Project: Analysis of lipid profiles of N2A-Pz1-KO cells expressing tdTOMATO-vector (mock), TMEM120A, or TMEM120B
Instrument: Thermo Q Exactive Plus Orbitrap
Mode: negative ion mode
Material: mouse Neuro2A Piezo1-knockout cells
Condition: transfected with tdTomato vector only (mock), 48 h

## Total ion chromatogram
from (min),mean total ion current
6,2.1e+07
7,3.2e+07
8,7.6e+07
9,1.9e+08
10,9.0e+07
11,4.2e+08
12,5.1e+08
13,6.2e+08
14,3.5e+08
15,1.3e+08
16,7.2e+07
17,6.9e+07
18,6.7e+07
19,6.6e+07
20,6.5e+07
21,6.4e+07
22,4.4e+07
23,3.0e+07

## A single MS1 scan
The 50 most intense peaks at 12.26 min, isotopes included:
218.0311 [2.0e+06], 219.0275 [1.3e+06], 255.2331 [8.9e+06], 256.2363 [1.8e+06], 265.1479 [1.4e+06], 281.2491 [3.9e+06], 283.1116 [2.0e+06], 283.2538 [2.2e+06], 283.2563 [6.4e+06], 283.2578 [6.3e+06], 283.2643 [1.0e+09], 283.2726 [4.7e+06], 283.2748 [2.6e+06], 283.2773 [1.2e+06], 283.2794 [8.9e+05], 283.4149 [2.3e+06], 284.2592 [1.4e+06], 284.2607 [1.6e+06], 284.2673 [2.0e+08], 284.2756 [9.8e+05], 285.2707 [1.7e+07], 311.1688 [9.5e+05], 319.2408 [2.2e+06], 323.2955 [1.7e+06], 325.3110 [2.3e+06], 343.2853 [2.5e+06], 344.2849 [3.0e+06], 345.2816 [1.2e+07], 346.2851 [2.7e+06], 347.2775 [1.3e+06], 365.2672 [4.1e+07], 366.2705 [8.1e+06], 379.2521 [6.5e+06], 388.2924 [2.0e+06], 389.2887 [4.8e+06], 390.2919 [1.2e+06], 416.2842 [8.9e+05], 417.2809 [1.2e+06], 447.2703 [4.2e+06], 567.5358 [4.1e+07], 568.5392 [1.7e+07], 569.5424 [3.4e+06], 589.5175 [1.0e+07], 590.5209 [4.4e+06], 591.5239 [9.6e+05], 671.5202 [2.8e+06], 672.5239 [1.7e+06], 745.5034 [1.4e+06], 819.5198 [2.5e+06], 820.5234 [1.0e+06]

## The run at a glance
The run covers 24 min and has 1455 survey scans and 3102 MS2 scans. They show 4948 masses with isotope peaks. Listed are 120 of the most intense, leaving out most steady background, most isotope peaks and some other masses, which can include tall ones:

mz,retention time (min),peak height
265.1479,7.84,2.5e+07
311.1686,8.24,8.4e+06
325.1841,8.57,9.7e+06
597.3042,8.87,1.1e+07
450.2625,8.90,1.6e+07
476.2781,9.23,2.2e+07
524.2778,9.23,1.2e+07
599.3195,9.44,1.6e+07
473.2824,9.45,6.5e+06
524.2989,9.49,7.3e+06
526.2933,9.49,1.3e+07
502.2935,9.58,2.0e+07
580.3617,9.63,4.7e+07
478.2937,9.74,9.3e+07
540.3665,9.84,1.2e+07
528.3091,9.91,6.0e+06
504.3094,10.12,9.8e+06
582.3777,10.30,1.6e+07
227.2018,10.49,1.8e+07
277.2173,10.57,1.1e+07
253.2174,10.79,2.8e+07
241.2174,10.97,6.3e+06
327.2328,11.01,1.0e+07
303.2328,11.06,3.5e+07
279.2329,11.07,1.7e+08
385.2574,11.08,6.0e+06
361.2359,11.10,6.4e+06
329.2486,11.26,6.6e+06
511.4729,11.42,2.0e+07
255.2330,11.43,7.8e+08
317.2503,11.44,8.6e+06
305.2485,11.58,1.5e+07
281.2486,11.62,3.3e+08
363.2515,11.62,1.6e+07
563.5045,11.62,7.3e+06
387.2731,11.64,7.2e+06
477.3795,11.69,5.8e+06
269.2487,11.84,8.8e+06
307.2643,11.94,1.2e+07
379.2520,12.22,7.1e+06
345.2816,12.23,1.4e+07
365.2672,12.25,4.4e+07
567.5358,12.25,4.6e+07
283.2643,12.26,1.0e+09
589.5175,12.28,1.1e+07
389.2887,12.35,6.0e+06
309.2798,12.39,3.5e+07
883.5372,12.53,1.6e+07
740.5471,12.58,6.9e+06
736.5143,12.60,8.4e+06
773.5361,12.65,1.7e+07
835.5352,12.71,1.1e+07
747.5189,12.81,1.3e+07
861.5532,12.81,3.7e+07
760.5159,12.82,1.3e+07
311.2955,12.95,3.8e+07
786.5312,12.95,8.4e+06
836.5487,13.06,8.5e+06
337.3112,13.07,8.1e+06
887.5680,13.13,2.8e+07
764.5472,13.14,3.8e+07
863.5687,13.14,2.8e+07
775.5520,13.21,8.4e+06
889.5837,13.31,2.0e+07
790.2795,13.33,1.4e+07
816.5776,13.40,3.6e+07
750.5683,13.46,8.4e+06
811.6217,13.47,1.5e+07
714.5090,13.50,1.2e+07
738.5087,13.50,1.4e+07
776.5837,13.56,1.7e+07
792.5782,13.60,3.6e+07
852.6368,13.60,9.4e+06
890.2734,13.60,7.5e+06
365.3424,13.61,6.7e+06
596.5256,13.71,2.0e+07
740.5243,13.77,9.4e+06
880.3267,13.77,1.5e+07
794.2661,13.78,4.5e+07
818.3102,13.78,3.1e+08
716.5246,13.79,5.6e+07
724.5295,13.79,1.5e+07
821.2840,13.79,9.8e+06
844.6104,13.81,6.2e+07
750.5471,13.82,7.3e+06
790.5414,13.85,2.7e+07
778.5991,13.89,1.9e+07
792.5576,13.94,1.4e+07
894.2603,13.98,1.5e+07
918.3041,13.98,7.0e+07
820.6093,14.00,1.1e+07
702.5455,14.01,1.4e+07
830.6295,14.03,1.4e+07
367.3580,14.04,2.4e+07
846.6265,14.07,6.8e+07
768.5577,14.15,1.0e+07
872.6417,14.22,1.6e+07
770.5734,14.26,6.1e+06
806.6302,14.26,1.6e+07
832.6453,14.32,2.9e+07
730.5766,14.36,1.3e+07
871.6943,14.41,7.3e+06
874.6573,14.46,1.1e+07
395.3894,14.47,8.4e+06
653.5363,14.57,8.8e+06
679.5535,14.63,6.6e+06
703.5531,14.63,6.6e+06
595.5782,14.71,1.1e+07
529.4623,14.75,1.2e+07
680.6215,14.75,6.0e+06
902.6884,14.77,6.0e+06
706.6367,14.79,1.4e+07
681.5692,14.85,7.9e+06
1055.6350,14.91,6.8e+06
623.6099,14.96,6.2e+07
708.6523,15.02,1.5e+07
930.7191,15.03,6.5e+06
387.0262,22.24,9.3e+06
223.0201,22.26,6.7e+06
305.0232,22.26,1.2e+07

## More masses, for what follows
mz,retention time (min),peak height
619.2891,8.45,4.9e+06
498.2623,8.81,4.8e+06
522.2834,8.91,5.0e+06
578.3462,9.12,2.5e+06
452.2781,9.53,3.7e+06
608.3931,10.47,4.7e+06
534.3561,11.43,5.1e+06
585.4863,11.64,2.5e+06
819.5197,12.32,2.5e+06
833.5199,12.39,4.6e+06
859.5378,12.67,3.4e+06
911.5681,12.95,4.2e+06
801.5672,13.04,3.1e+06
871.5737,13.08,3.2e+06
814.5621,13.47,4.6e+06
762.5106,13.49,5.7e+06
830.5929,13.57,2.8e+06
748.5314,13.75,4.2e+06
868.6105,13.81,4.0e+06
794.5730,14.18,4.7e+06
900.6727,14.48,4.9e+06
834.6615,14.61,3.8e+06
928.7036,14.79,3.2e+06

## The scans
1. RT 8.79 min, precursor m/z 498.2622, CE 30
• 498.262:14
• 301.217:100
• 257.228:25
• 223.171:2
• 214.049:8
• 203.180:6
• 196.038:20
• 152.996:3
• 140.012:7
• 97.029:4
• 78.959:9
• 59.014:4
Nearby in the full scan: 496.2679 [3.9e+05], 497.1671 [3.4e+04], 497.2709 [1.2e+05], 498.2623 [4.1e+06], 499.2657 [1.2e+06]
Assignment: LPE 20:5, C25H42NO7P, [M-H]-; lysophosphatidylethanolamine by its class-specific fragments.
Peak assignments:
498.262 C25H41NO7P- (precursor)
301.217 C20H29O2-
257.228 C19H29-
214.049 C5H13NO6P-
203.180 C15H23-
196.038 C5H11NO5P-
140.012 C2H7NO4P-
78.959 O3P-
59.014 C2H3O2-

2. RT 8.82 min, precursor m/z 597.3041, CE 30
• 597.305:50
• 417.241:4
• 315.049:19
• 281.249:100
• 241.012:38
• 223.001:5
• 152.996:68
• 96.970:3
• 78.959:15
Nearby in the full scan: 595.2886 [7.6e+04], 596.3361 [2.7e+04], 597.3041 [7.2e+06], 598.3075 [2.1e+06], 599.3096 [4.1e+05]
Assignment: lysophosphatidylinositol; LPI 18:1; C27H51O12P; [M-H]-. The chain is known only by its carbons and double bonds.
Peak assignments:
597.305 C27H50O12P- (precursor)
315.049 C9H16O10P-
281.249 C18H33O2-
241.012 C6H10O8P-
223.001 C6H8O7P-
152.996 C3H6O5P-
78.959 O3P-

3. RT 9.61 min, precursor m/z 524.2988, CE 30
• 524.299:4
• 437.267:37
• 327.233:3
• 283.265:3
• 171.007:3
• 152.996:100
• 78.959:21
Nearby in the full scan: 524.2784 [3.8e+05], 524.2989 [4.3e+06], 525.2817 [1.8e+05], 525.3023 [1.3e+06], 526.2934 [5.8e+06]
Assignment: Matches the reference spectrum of LPS 18:0: C24H48NO9P, ion [M-H]-. The spectrum gives chain length, not branching or attachment site.
Peak assignments:
524.299 C24H47NO9P- (precursor)
437.267 C21H42O7P- (C3H5NO2 lost)
283.265 C18H35O2-
171.007 C3H8O6P-
152.996 C3H6O5P-
78.959 O3P-

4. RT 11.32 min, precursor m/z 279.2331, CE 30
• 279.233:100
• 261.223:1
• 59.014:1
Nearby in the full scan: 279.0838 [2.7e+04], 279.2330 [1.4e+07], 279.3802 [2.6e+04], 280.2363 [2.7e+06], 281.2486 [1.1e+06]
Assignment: Probably FA 18:2, C18H32O2, as [M-H]-. (p = 0.81).
Peak assignments:
279.233 C18H31O2- (precursor)
261.223 C18H29O- (H2O lost)
59.014 C2H3O2-

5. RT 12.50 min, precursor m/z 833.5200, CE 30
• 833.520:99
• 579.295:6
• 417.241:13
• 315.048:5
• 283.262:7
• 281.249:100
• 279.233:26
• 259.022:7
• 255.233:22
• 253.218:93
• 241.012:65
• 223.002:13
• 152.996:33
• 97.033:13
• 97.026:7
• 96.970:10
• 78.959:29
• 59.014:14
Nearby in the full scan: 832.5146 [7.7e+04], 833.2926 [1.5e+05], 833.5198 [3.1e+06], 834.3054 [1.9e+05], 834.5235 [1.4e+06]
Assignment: The fragments point to phosphatidylinositol: PI 16:1_18:1, C43H79O13P, [M-H]-. Chain lengths come from the fragments; sn-positions and double-bond positions are open.
Peak assignments:
833.520 C43H78O13P- (precursor)
579.295 C27H48O11P-
315.048 C9H16O10P-
281.249 C18H33O2-
279.233 C18H31O2-
259.022 C6H12O9P-
255.233 C16H31O2-
253.218 C16H29O2-
241.012 C6H10O8P-
223.002 C6H8O7P-
152.996 C3H6O5P-
96.970 H2O4P-
78.959 O3P-
59.014 C2H3O2-

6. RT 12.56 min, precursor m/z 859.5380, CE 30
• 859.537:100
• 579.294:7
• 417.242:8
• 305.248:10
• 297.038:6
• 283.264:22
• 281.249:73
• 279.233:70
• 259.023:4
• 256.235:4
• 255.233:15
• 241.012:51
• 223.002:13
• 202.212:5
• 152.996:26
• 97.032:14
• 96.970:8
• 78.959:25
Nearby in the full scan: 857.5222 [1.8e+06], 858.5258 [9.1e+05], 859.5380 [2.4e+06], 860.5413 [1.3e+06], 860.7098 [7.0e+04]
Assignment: Lipid: PI 18:1_18:2 (C45H81O13P, [M-H]-). Chain lengths come from the fragments; sn-positions and double-bond positions are open.
Peak assignments:
859.537 C45H80O13P- (precursor)
579.294 C27H48O11P-
305.248 C20H33O2-
297.038 C9H14O9P-
283.264 C18H35O2-
281.249 C18H33O2-
279.233 C18H31O2-
259.023 C6H12O9P-
255.233 C16H31O2-
241.012 C6H10O8P-
223.002 C6H8O7P-
152.996 C3H6O5P-
96.970 H2O4P-
78.959 O3P-

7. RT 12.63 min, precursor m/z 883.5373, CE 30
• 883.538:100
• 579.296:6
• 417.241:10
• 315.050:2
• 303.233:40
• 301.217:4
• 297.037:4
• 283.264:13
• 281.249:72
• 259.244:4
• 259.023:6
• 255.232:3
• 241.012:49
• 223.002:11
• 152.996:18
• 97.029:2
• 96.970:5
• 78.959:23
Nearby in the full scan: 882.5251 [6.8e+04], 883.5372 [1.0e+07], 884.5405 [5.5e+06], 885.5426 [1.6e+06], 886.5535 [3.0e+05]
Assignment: [M-H]- of PI 18:1_20:4, C47H81O13P (rule-based lipid annotation). Chain lengths come from the fragments; sn-positions and double-bond positions are open.
Peak assignments:
883.538 C47H80O13P- (precursor)
579.296 C27H48O11P-
303.233 C20H31O2-
301.217 C20H29O2-
297.037 C9H14O9P-
283.264 C18H35O2-
281.249 C18H33O2-
259.244 C19H31-
241.012 C6H10O8P-
223.002 C6H8O7P-
152.996 C3H6O5P-
96.970 H2O4P-
78.959 O3P-

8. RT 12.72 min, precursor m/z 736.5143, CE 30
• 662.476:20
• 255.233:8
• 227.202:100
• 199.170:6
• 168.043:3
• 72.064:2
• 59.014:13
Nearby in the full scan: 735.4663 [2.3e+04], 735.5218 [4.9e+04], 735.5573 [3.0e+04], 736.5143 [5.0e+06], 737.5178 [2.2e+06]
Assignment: The fragments point to phosphatidylcholine: PC 14:0_14:0, C36H72NO8P, [M+CH3COO]-.
Peak assignments:
662.476 C35H69NO8P- (C3H6O2 lost)
255.233 C16H31O2-
227.202 C14H27O2-
199.170 C12H23O2-
59.014 C2H3O2-

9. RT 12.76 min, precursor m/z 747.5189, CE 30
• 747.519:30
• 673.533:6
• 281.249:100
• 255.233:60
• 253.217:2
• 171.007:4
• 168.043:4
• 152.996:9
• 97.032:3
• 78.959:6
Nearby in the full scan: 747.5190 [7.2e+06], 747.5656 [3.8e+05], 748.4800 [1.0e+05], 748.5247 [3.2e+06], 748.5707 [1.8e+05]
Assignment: phosphatidylglycerol (or its isomer BMP); PG 16:0_18:1; C40H77O10P; [M-H]-. Double-bond positions are not determined.
Peak assignments:
747.519 C40H76O10P- (precursor)
281.249 C18H33O2-
255.233 C16H31O2-
152.996 C3H6O5P-
78.959 O3P-

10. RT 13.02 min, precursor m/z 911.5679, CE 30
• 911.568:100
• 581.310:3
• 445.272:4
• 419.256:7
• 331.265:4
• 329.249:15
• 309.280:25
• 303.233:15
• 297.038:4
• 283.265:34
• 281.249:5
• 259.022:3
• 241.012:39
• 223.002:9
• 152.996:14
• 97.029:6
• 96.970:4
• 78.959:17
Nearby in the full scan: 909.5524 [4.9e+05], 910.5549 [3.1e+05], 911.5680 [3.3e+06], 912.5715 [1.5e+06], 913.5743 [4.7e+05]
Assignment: Fragments are those of a phosphatidylinositol. Mass fits PI 40:5, C49H85O13P, as [M-H]-.
Peak assignments:
911.568 C49H84O13P- (precursor)
581.310 C27H50O11P-
331.265 C22H35O2-
329.249 C22H33O2-
309.280 C20H37O2-
303.233 C20H31O2-
283.265 C18H35O2-
281.249 C18H33O2-
259.022 C6H12O9P-
241.012 C6H10O8P-
223.002 C6H8O7P-
152.996 C3H6O5P-
97.029 C5H5O2-
96.970 H2O4P-
78.959 O3P-

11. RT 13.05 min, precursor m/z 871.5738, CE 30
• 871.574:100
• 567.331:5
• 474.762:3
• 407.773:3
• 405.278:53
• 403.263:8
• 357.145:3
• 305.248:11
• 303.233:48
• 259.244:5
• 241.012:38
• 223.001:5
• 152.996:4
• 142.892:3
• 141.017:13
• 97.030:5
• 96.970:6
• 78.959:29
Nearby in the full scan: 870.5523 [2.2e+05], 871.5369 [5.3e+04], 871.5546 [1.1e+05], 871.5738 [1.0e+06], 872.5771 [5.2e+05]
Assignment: Probably PI O-38:4, C47H85O12P, as [M-H]-. (p = 0.80).
Peak assignments:
871.574 C47H84O12P- (precursor)
567.331 C27H52O10P-
357.145 C17H26O6P-
305.248 C20H33O2-
303.233 C20H31O2-
259.244 C19H31-
241.012 C6H10O8P-
223.001 C6H8O7P-
152.996 C3H6O5P-
97.030 C5H5O2-
96.970 H2O4P-
78.959 O3P-

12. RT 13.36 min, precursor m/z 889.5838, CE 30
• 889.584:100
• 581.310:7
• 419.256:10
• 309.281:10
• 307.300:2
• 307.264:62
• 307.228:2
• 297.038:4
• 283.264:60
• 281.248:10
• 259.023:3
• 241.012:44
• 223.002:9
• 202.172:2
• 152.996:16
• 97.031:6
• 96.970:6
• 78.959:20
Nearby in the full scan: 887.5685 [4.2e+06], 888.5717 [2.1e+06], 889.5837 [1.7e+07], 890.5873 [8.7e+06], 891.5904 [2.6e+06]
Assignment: Fragments are those of a phosphatidylinositol. Mass fits PI 18:0_20:2, C47H87O13P, as [M-H]-.
Peak assignments:
889.584 C47H86O13P- (precursor)
581.310 C27H50O11P-
309.281 C20H37O2-
307.264 C20H35O2-
297.038 C9H14O9P-
283.264 C18H35O2-
281.248 C18H33O2-
259.023 C6H12O9P-
241.012 C6H10O8P-
223.002 C6H8O7P-
152.996 C3H6O5P-
96.970 H2O4P-
78.959 O3P-

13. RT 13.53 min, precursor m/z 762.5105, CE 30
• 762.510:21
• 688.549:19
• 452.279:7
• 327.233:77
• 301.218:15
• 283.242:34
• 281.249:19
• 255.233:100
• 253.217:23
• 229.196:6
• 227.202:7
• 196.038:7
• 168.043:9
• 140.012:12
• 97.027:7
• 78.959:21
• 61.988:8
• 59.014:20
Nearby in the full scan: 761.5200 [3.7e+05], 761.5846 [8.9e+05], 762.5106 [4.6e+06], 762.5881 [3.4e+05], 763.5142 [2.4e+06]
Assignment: PE 16:0_22:6, C43H74NO8P, [M-H]-; phosphatidylethanolamine by its class-specific fragments.
Peak assignments:
762.510 C43H73NO8P- (precursor)
301.218 C20H29O2-
283.242 C21H31-
281.249 C18H33O2-
255.233 C16H31O2-
253.217 C16H29O2-
229.196 C17H25-
227.202 C14H27O2-
196.038 C5H11NO5P-
168.043 C4H11NO4P-
140.012 C2H7NO4P-
78.959 O3P-
59.014 C2H3O2-

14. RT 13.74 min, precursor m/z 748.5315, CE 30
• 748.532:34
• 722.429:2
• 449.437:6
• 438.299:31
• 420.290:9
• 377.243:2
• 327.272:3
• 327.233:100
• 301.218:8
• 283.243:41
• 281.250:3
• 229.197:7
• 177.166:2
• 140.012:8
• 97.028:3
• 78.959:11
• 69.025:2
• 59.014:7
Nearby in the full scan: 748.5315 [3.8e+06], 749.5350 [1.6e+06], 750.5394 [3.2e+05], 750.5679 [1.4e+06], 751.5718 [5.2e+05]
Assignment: A weak lead: PE O-38:6, C43H76NO7P, [M-H]-. (p = 0.55).
Peak assignments:
748.532 C43H75NO7P- (precursor)
449.437 C30H57O2-
420.290 C21H43NO5P-
301.218 C20H29O2-
283.243 C21H31-
229.197 C17H25-
140.012 C2H7NO4P-
78.959 O3P-
59.014 C2H3O2-

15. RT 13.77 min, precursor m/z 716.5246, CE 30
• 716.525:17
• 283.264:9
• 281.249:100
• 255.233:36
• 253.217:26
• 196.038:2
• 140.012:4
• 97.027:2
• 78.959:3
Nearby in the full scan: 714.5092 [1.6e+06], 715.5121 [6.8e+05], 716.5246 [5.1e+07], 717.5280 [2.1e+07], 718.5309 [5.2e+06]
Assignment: Level 3: PE 16:0_18:1 | C39H76NO8P | [M-H]-.
Peak assignments:
716.525 C39H75NO8P- (precursor)
283.264 C18H35O2-
281.249 C18H33O2-
255.233 C16H31O2-
253.217 C16H29O2-
140.012 C2H7NO4P-

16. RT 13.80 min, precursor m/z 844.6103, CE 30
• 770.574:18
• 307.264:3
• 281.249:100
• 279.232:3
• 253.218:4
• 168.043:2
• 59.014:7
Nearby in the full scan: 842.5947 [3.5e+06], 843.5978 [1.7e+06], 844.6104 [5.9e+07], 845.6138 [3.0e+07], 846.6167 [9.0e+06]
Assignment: phosphatidylcholine; PC 18:1_18:1; C44H84NO8P; [M+CH3COO]-.
Peak assignments:
281.249 C18H33O2-
253.218 C16H29O2-
59.014 C2H3O2-

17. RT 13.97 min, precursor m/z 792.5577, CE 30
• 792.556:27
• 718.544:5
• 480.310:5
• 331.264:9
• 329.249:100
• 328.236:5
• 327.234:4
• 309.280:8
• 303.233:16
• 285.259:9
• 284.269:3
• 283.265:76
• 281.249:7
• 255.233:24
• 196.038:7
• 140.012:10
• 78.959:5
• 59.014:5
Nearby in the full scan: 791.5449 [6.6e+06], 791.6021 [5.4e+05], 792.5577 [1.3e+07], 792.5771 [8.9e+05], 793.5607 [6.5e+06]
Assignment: Level 3: PE 18:0_22:5 | C45H80NO8P | [M-H]-. Double-bond positions are not determined.
Peak assignments:
792.556 C45H79NO8P- (precursor)
480.310 C23H47NO7P-
331.264 C22H35O2-
329.249 C22H33O2-
309.280 C20H37O2-
303.233 C20H31O2-
285.259 C21H33-
283.265 C18H35O2-
281.249 C18H33O2-
255.233 C16H31O2-
196.038 C5H11NO5P-
140.012 C2H7NO4P-
78.959 O3P-
59.014 C2H3O2-

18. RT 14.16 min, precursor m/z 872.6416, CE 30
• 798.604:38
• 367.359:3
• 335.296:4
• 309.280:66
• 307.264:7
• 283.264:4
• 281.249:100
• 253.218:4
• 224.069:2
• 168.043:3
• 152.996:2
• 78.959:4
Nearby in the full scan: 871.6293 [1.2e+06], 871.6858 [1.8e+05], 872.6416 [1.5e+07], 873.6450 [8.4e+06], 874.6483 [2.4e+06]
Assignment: Level 3: PC 18:1_20:1 | C46H88NO8P | [M+CH3COO]-. Double-bond positions are not determined.
Peak assignments:
798.604 C45H85NO8P- (C3H6O2 lost)
309.280 C20H37O2-
307.264 C20H35O2-
281.249 C18H33O2-
78.959 O3P-

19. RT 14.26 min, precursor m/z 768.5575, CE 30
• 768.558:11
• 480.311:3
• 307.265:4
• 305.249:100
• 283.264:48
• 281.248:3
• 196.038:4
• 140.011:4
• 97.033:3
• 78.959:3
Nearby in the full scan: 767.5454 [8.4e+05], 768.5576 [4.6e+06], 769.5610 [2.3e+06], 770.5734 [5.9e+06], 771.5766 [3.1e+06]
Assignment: The fragments point to phosphatidylethanolamine: PE 18:0_20:3, C43H80NO8P, [M-H]-. Chain lengths come from the fragments; sn-positions and double-bond positions are open.
Peak assignments:
768.558 C43H79NO8P- (precursor)
305.249 C20H33O2-
283.264 C18H35O2-
140.011 C2H7NO4P-

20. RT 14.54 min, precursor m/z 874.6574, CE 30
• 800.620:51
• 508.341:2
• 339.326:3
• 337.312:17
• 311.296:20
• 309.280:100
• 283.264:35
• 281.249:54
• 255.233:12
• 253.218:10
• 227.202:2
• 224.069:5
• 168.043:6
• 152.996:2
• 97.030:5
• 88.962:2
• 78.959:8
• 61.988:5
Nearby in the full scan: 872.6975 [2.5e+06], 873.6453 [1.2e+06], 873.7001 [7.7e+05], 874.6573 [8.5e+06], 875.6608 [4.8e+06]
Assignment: PC 38:1, C46H90NO8P, [M+CH3COO]-; phosphatidylcholine by its class-specific fragments.
Peak assignments:
800.620 C45H87NO8P- (C3H6O2 lost)
337.312 C22H41O2-
311.296 C20H39O2-
309.280 C20H37O2-
283.264 C18H35O2-
281.249 C18H33O2-
255.233 C16H31O2-
253.218 C16H29O2-
224.069 C7H15NO5P-
168.043 C4H11NO4P-
97.030 C5H5O2-
78.959 O3P-

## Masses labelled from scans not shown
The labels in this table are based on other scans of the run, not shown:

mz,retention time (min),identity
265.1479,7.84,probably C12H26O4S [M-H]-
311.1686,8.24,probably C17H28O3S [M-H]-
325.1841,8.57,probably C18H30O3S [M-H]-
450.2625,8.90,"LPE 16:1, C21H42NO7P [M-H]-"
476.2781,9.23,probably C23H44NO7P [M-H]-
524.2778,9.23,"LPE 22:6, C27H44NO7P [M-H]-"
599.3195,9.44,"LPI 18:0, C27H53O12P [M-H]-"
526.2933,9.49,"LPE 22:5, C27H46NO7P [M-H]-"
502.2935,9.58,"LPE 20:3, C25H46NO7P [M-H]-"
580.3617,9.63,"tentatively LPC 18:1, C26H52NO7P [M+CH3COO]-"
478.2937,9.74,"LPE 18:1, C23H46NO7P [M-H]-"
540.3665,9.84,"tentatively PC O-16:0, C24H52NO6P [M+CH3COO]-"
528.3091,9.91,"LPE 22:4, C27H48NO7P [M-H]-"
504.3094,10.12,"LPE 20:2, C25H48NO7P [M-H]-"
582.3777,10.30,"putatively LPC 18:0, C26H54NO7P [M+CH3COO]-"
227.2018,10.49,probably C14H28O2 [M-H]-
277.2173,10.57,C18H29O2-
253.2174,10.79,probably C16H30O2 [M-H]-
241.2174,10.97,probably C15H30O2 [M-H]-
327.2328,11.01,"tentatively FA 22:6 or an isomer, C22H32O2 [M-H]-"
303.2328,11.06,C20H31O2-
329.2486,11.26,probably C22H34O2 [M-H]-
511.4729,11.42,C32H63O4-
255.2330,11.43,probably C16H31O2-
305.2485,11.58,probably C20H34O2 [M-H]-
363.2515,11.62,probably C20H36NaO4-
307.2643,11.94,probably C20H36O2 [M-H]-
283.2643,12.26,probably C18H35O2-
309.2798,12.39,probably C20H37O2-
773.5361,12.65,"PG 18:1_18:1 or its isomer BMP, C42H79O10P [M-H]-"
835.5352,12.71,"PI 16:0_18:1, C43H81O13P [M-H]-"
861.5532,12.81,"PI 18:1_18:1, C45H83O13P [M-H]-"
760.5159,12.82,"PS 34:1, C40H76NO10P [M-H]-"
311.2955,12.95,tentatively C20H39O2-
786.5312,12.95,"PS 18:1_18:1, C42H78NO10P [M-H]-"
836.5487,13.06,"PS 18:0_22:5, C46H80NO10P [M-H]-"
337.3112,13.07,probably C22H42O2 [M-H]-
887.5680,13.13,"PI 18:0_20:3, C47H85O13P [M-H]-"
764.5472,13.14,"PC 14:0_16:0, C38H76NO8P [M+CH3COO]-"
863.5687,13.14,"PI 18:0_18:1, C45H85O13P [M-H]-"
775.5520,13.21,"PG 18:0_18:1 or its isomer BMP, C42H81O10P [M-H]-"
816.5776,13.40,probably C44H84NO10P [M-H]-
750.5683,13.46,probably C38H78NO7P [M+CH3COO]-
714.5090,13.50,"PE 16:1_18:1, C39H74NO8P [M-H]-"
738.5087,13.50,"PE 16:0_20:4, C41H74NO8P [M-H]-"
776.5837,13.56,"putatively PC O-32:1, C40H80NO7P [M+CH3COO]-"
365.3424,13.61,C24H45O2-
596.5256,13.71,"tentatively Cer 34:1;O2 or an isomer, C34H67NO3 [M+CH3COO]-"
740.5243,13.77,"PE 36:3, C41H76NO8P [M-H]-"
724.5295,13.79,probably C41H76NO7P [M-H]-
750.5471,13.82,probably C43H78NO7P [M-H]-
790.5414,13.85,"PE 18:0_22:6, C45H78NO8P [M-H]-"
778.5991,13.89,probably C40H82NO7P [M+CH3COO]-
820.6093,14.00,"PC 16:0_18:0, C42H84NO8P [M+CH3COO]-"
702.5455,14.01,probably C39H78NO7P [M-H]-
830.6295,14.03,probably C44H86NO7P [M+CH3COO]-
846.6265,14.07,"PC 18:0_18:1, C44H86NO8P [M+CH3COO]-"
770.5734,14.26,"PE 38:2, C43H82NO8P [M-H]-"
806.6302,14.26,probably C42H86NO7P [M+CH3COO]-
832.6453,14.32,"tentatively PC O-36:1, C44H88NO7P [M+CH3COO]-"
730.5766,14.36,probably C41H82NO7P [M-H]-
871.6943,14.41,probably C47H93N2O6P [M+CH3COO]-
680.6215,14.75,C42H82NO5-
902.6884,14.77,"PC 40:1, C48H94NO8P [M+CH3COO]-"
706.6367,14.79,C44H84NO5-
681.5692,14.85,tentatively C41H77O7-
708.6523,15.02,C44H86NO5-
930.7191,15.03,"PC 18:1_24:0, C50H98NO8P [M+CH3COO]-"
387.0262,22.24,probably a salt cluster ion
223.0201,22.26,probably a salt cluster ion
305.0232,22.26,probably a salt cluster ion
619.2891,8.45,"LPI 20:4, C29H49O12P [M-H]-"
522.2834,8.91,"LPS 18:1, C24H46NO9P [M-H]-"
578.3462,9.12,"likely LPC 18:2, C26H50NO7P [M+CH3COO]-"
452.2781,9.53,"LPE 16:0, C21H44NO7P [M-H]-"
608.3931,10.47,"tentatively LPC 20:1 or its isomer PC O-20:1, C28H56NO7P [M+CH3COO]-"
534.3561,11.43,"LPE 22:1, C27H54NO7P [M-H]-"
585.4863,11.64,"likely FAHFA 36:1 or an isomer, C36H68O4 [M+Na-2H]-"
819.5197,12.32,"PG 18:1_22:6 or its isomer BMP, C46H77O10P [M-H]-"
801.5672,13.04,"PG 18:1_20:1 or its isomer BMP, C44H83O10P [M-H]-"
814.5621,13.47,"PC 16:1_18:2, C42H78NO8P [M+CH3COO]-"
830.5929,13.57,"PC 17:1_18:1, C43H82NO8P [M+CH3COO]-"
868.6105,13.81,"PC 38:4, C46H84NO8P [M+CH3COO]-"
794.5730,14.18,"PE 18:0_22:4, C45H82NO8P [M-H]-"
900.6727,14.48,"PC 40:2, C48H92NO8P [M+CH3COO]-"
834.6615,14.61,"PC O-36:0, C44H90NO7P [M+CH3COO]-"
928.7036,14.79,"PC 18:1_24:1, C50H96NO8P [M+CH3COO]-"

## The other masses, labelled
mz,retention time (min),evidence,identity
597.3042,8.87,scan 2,"LPI 18:1, C27H51O12P [M-H]-"
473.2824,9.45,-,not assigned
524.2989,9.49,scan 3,"putatively LPS 18:0, C24H48NO9P [M-H]-"
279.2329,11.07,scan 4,"likely FA 18:2, C18H32O2 [M-H]-"
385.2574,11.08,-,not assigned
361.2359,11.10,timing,probably [M-H+CH3COONa]- of the molecule that gives 279.2329 (likely FA 18:2)
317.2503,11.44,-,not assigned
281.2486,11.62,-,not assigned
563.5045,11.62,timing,probably [M-H]- of the molecule that gives 585.4863 (likely FAHFA 36:1 or an isomer)
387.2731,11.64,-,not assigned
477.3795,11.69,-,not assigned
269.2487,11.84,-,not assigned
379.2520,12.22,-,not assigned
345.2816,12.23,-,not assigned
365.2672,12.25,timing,probably [M-H+CH3COONa]- of the molecule that gives 283.2643 (C18H36O2)
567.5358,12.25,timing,probably [2M-H]- of the molecule that gives 283.2643 (C18H36O2)
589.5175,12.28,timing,probably [2M+Na-2H]- of the molecule that gives 283.2643 (C18H36O2)
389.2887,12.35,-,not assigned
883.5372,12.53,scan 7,"PI 18:1_20:4, C47H81O13P [M-H]-"
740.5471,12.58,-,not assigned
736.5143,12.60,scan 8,"PC 14:0_14:0, C36H72NO8P [M+CH3COO]-"
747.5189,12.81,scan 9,"PG 16:0_18:1 or its isomer BMP, C40H77O10P [M-H]-"
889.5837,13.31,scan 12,"PI 18:0_20:2, C47H87O13P [M-H]-"
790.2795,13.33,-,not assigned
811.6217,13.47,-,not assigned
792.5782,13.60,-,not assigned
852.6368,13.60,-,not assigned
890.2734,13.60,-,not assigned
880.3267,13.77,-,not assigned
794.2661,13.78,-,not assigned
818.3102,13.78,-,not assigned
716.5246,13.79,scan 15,"PE 16:0_18:1, C39H76NO8P [M-H]-"
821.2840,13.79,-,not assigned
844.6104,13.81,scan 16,"PC 18:1_18:1, C44H84NO8P [M+CH3COO]-"
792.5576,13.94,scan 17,"PE 18:0_22:5, C45H80NO8P [M-H]-"
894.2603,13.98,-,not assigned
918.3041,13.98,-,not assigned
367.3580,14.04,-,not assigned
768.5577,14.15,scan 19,"PE 18:0_20:3, C43H80NO8P [M-H]-"
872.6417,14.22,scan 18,"PC 18:1_20:1, C46H88NO8P [M+CH3COO]-"
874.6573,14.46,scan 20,"PC 38:1, C46H90NO8P [M+CH3COO]-"
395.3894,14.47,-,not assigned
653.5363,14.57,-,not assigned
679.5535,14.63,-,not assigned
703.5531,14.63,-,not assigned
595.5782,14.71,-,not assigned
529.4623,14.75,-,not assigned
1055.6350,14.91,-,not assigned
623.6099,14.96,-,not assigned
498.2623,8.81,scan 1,"LPE 20:5, C25H42NO7P [M-H]-"
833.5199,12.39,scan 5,"PI 16:1_18:1, C43H79O13P [M-H]-"
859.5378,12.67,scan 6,"PI 18:1_18:2, C45H81O13P [M-H]-"
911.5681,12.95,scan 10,"PI 40:5, C49H85O13P [M-H]-"
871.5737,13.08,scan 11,"likely PI O-38:4, C47H85O12P [M-H]-"
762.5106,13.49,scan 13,"PE 16:0_22:6, C43H74NO8P [M-H]-"
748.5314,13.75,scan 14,"tentatively PE O-38:6, C43H76NO7P [M-H]-"

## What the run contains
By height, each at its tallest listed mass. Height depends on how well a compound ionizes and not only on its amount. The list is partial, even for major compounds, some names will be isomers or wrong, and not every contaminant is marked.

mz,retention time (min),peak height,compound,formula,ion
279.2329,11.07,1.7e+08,likely FA 18:2,C18H32O2,[M-H]-
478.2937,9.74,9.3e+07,LPE 18:1,C23H46NO7P,[M-H]-
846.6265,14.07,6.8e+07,PC 18:0_18:1,C44H86NO8P,[M+CH3COO]-
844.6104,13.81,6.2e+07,PC 18:1_18:1,C44H84NO8P,[M+CH3COO]-
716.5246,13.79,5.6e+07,PE 16:0_18:1,C39H76NO8P,[M-H]-
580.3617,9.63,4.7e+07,tentatively LPC 18:1,C26H52NO7P,[M+CH3COO]-
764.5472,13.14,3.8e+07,PC 14:0_16:0,C38H76NO8P,[M+CH3COO]-
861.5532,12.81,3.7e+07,PI 18:1_18:1,C45H83O13P,[M-H]-
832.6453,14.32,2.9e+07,tentatively PC O-36:1,C44H88NO7P,[M+CH3COO]-
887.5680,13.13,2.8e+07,PI 18:0_20:3,C47H85O13P,[M-H]-
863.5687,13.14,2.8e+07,PI 18:0_18:1,C45H85O13P,[M-H]-
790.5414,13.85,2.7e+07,PE 18:0_22:6,C45H78NO8P,[M-H]-
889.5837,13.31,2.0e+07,PI 18:0_20:2,C47H87O13P,[M-H]-
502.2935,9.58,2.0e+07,LPE 20:3,C25H46NO7P,[M-H]-
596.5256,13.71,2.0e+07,tentatively Cer 34:1;O2 or an isomer,C34H67NO3,[M+CH3COO]-
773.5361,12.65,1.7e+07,PG 18:1_18:1 or its isomer BMP,C42H79O10P,[M-H]-
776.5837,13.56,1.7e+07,putatively PC O-32:1,C40H80NO7P,[M+CH3COO]-
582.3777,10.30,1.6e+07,putatively LPC 18:0,C26H54NO7P,[M+CH3COO]-
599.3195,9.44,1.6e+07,LPI 18:0,C27H53O12P,[M-H]-
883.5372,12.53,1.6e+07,PI 18:1_20:4,C47H81O13P,[M-H]-
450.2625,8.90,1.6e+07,LPE 16:1,C21H42NO7P,[M-H]-
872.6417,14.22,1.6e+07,PC 18:1_20:1,C46H88NO8P,[M+CH3COO]-
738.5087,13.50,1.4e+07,PE 16:0_20:4,C41H74NO8P,[M-H]-
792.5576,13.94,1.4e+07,PE 18:0_22:5,C45H80NO8P,[M-H]-
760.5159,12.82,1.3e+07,PS 34:1,C40H76NO10P,[M-H]-
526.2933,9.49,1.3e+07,LPE 22:5,C27H46NO7P,[M-H]-
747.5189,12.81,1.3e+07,PG 16:0_18:1 or its isomer BMP,C40H77O10P,[M-H]-
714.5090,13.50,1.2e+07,PE 16:1_18:1,C39H74NO8P,[M-H]-
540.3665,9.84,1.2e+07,tentatively PC O-16:0,C24H52NO6P,[M+CH3COO]-
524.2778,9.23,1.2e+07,LPE 22:6,C27H44NO7P,[M-H]-
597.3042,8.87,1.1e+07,LPI 18:1,C27H51O12P,[M-H]-
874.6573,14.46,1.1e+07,PC 38:1,C46H90NO8P,[M+CH3COO]-
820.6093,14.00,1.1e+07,PC 16:0_18:0,C42H84NO8P,[M+CH3COO]-
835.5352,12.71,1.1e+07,PI 16:0_18:1,C43H81O13P,[M-H]-
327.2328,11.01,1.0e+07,tentatively FA 22:6 or an isomer,C22H32O2,[M-H]-
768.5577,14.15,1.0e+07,PE 18:0_20:3,C43H80NO8P,[M-H]-
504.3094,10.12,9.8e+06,LPE 20:2,C25H48NO7P,[M-H]-
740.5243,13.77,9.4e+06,PE 36:3,C41H76NO8P,[M-H]-
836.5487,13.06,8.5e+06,PS 18:0_22:5,C46H80NO10P,[M-H]-
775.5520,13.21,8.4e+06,PG 18:0_18:1 or its isomer BMP,C42H81O10P,[M-H]-
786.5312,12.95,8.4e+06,PS 18:1_18:1,C42H78NO10P,[M-H]-
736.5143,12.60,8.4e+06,PC 14:0_14:0,C36H72NO8P,[M+CH3COO]-
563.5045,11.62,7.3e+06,likely FAHFA 36:1 or an isomer,C36H68O4,probably [M-H]-
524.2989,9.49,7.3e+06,putatively LPS 18:0,C24H48NO9P,[M-H]-
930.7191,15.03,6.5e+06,PC 18:1_24:0,C50H98NO8P,[M+CH3COO]-
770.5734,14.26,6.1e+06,PE 38:2,C43H82NO8P,[M-H]-
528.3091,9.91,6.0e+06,LPE 22:4,C27H48NO7P,[M-H]-
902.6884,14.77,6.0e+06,PC 40:1,C48H94NO8P,[M+CH3COO]-
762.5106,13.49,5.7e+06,PE 16:0_22:6,C43H74NO8P,[M-H]-
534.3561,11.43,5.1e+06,LPE 22:1,C27H54NO7P,[M-H]-
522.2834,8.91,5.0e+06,LPS 18:1,C24H46NO9P,[M-H]-
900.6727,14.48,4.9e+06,PC 40:2,C48H92NO8P,[M+CH3COO]-
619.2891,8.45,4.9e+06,LPI 20:4,C29H49O12P,[M-H]-
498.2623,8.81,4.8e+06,LPE 20:5,C25H42NO7P,[M-H]-
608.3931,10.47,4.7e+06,tentatively LPC 20:1 or its isomer PC O-20:1,C28H56NO7P,[M+CH3COO]-
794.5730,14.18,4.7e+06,PE 18:0_22:4,C45H82NO8P,[M-H]-
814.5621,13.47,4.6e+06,PC 16:1_18:2,C42H78NO8P,[M+CH3COO]-
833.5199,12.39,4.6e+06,PI 16:1_18:1,C43H79O13P,[M-H]-
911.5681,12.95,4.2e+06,PI 40:5,C49H85O13P,[M-H]-
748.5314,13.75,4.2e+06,tentatively PE O-38:6,C43H76NO7P,[M-H]-
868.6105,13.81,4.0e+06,PC 38:4,C46H84NO8P,[M+CH3COO]-
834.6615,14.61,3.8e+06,PC O-36:0,C44H90NO7P,[M+CH3COO]-
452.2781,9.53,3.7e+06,LPE 16:0,C21H44NO7P,[M-H]-
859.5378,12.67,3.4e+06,PI 18:1_18:2,C45H81O13P,[M-H]-
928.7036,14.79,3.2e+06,PC 18:1_24:1,C50H96NO8P,[M+CH3COO]-
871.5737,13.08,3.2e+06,likely PI O-38:4,C47H85O12P,[M-H]-
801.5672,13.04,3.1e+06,PG 18:1_20:1 or its isomer BMP,C44H83O10P,[M-H]-
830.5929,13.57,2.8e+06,PC 17:1_18:1,C43H82NO8P,[M+CH3COO]-
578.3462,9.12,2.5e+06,likely LPC 18:2,C26H50NO7P,[M+CH3COO]-
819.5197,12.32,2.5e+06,PG 18:1_22:6 or its isomer BMP,C46H77O10P,[M-H]-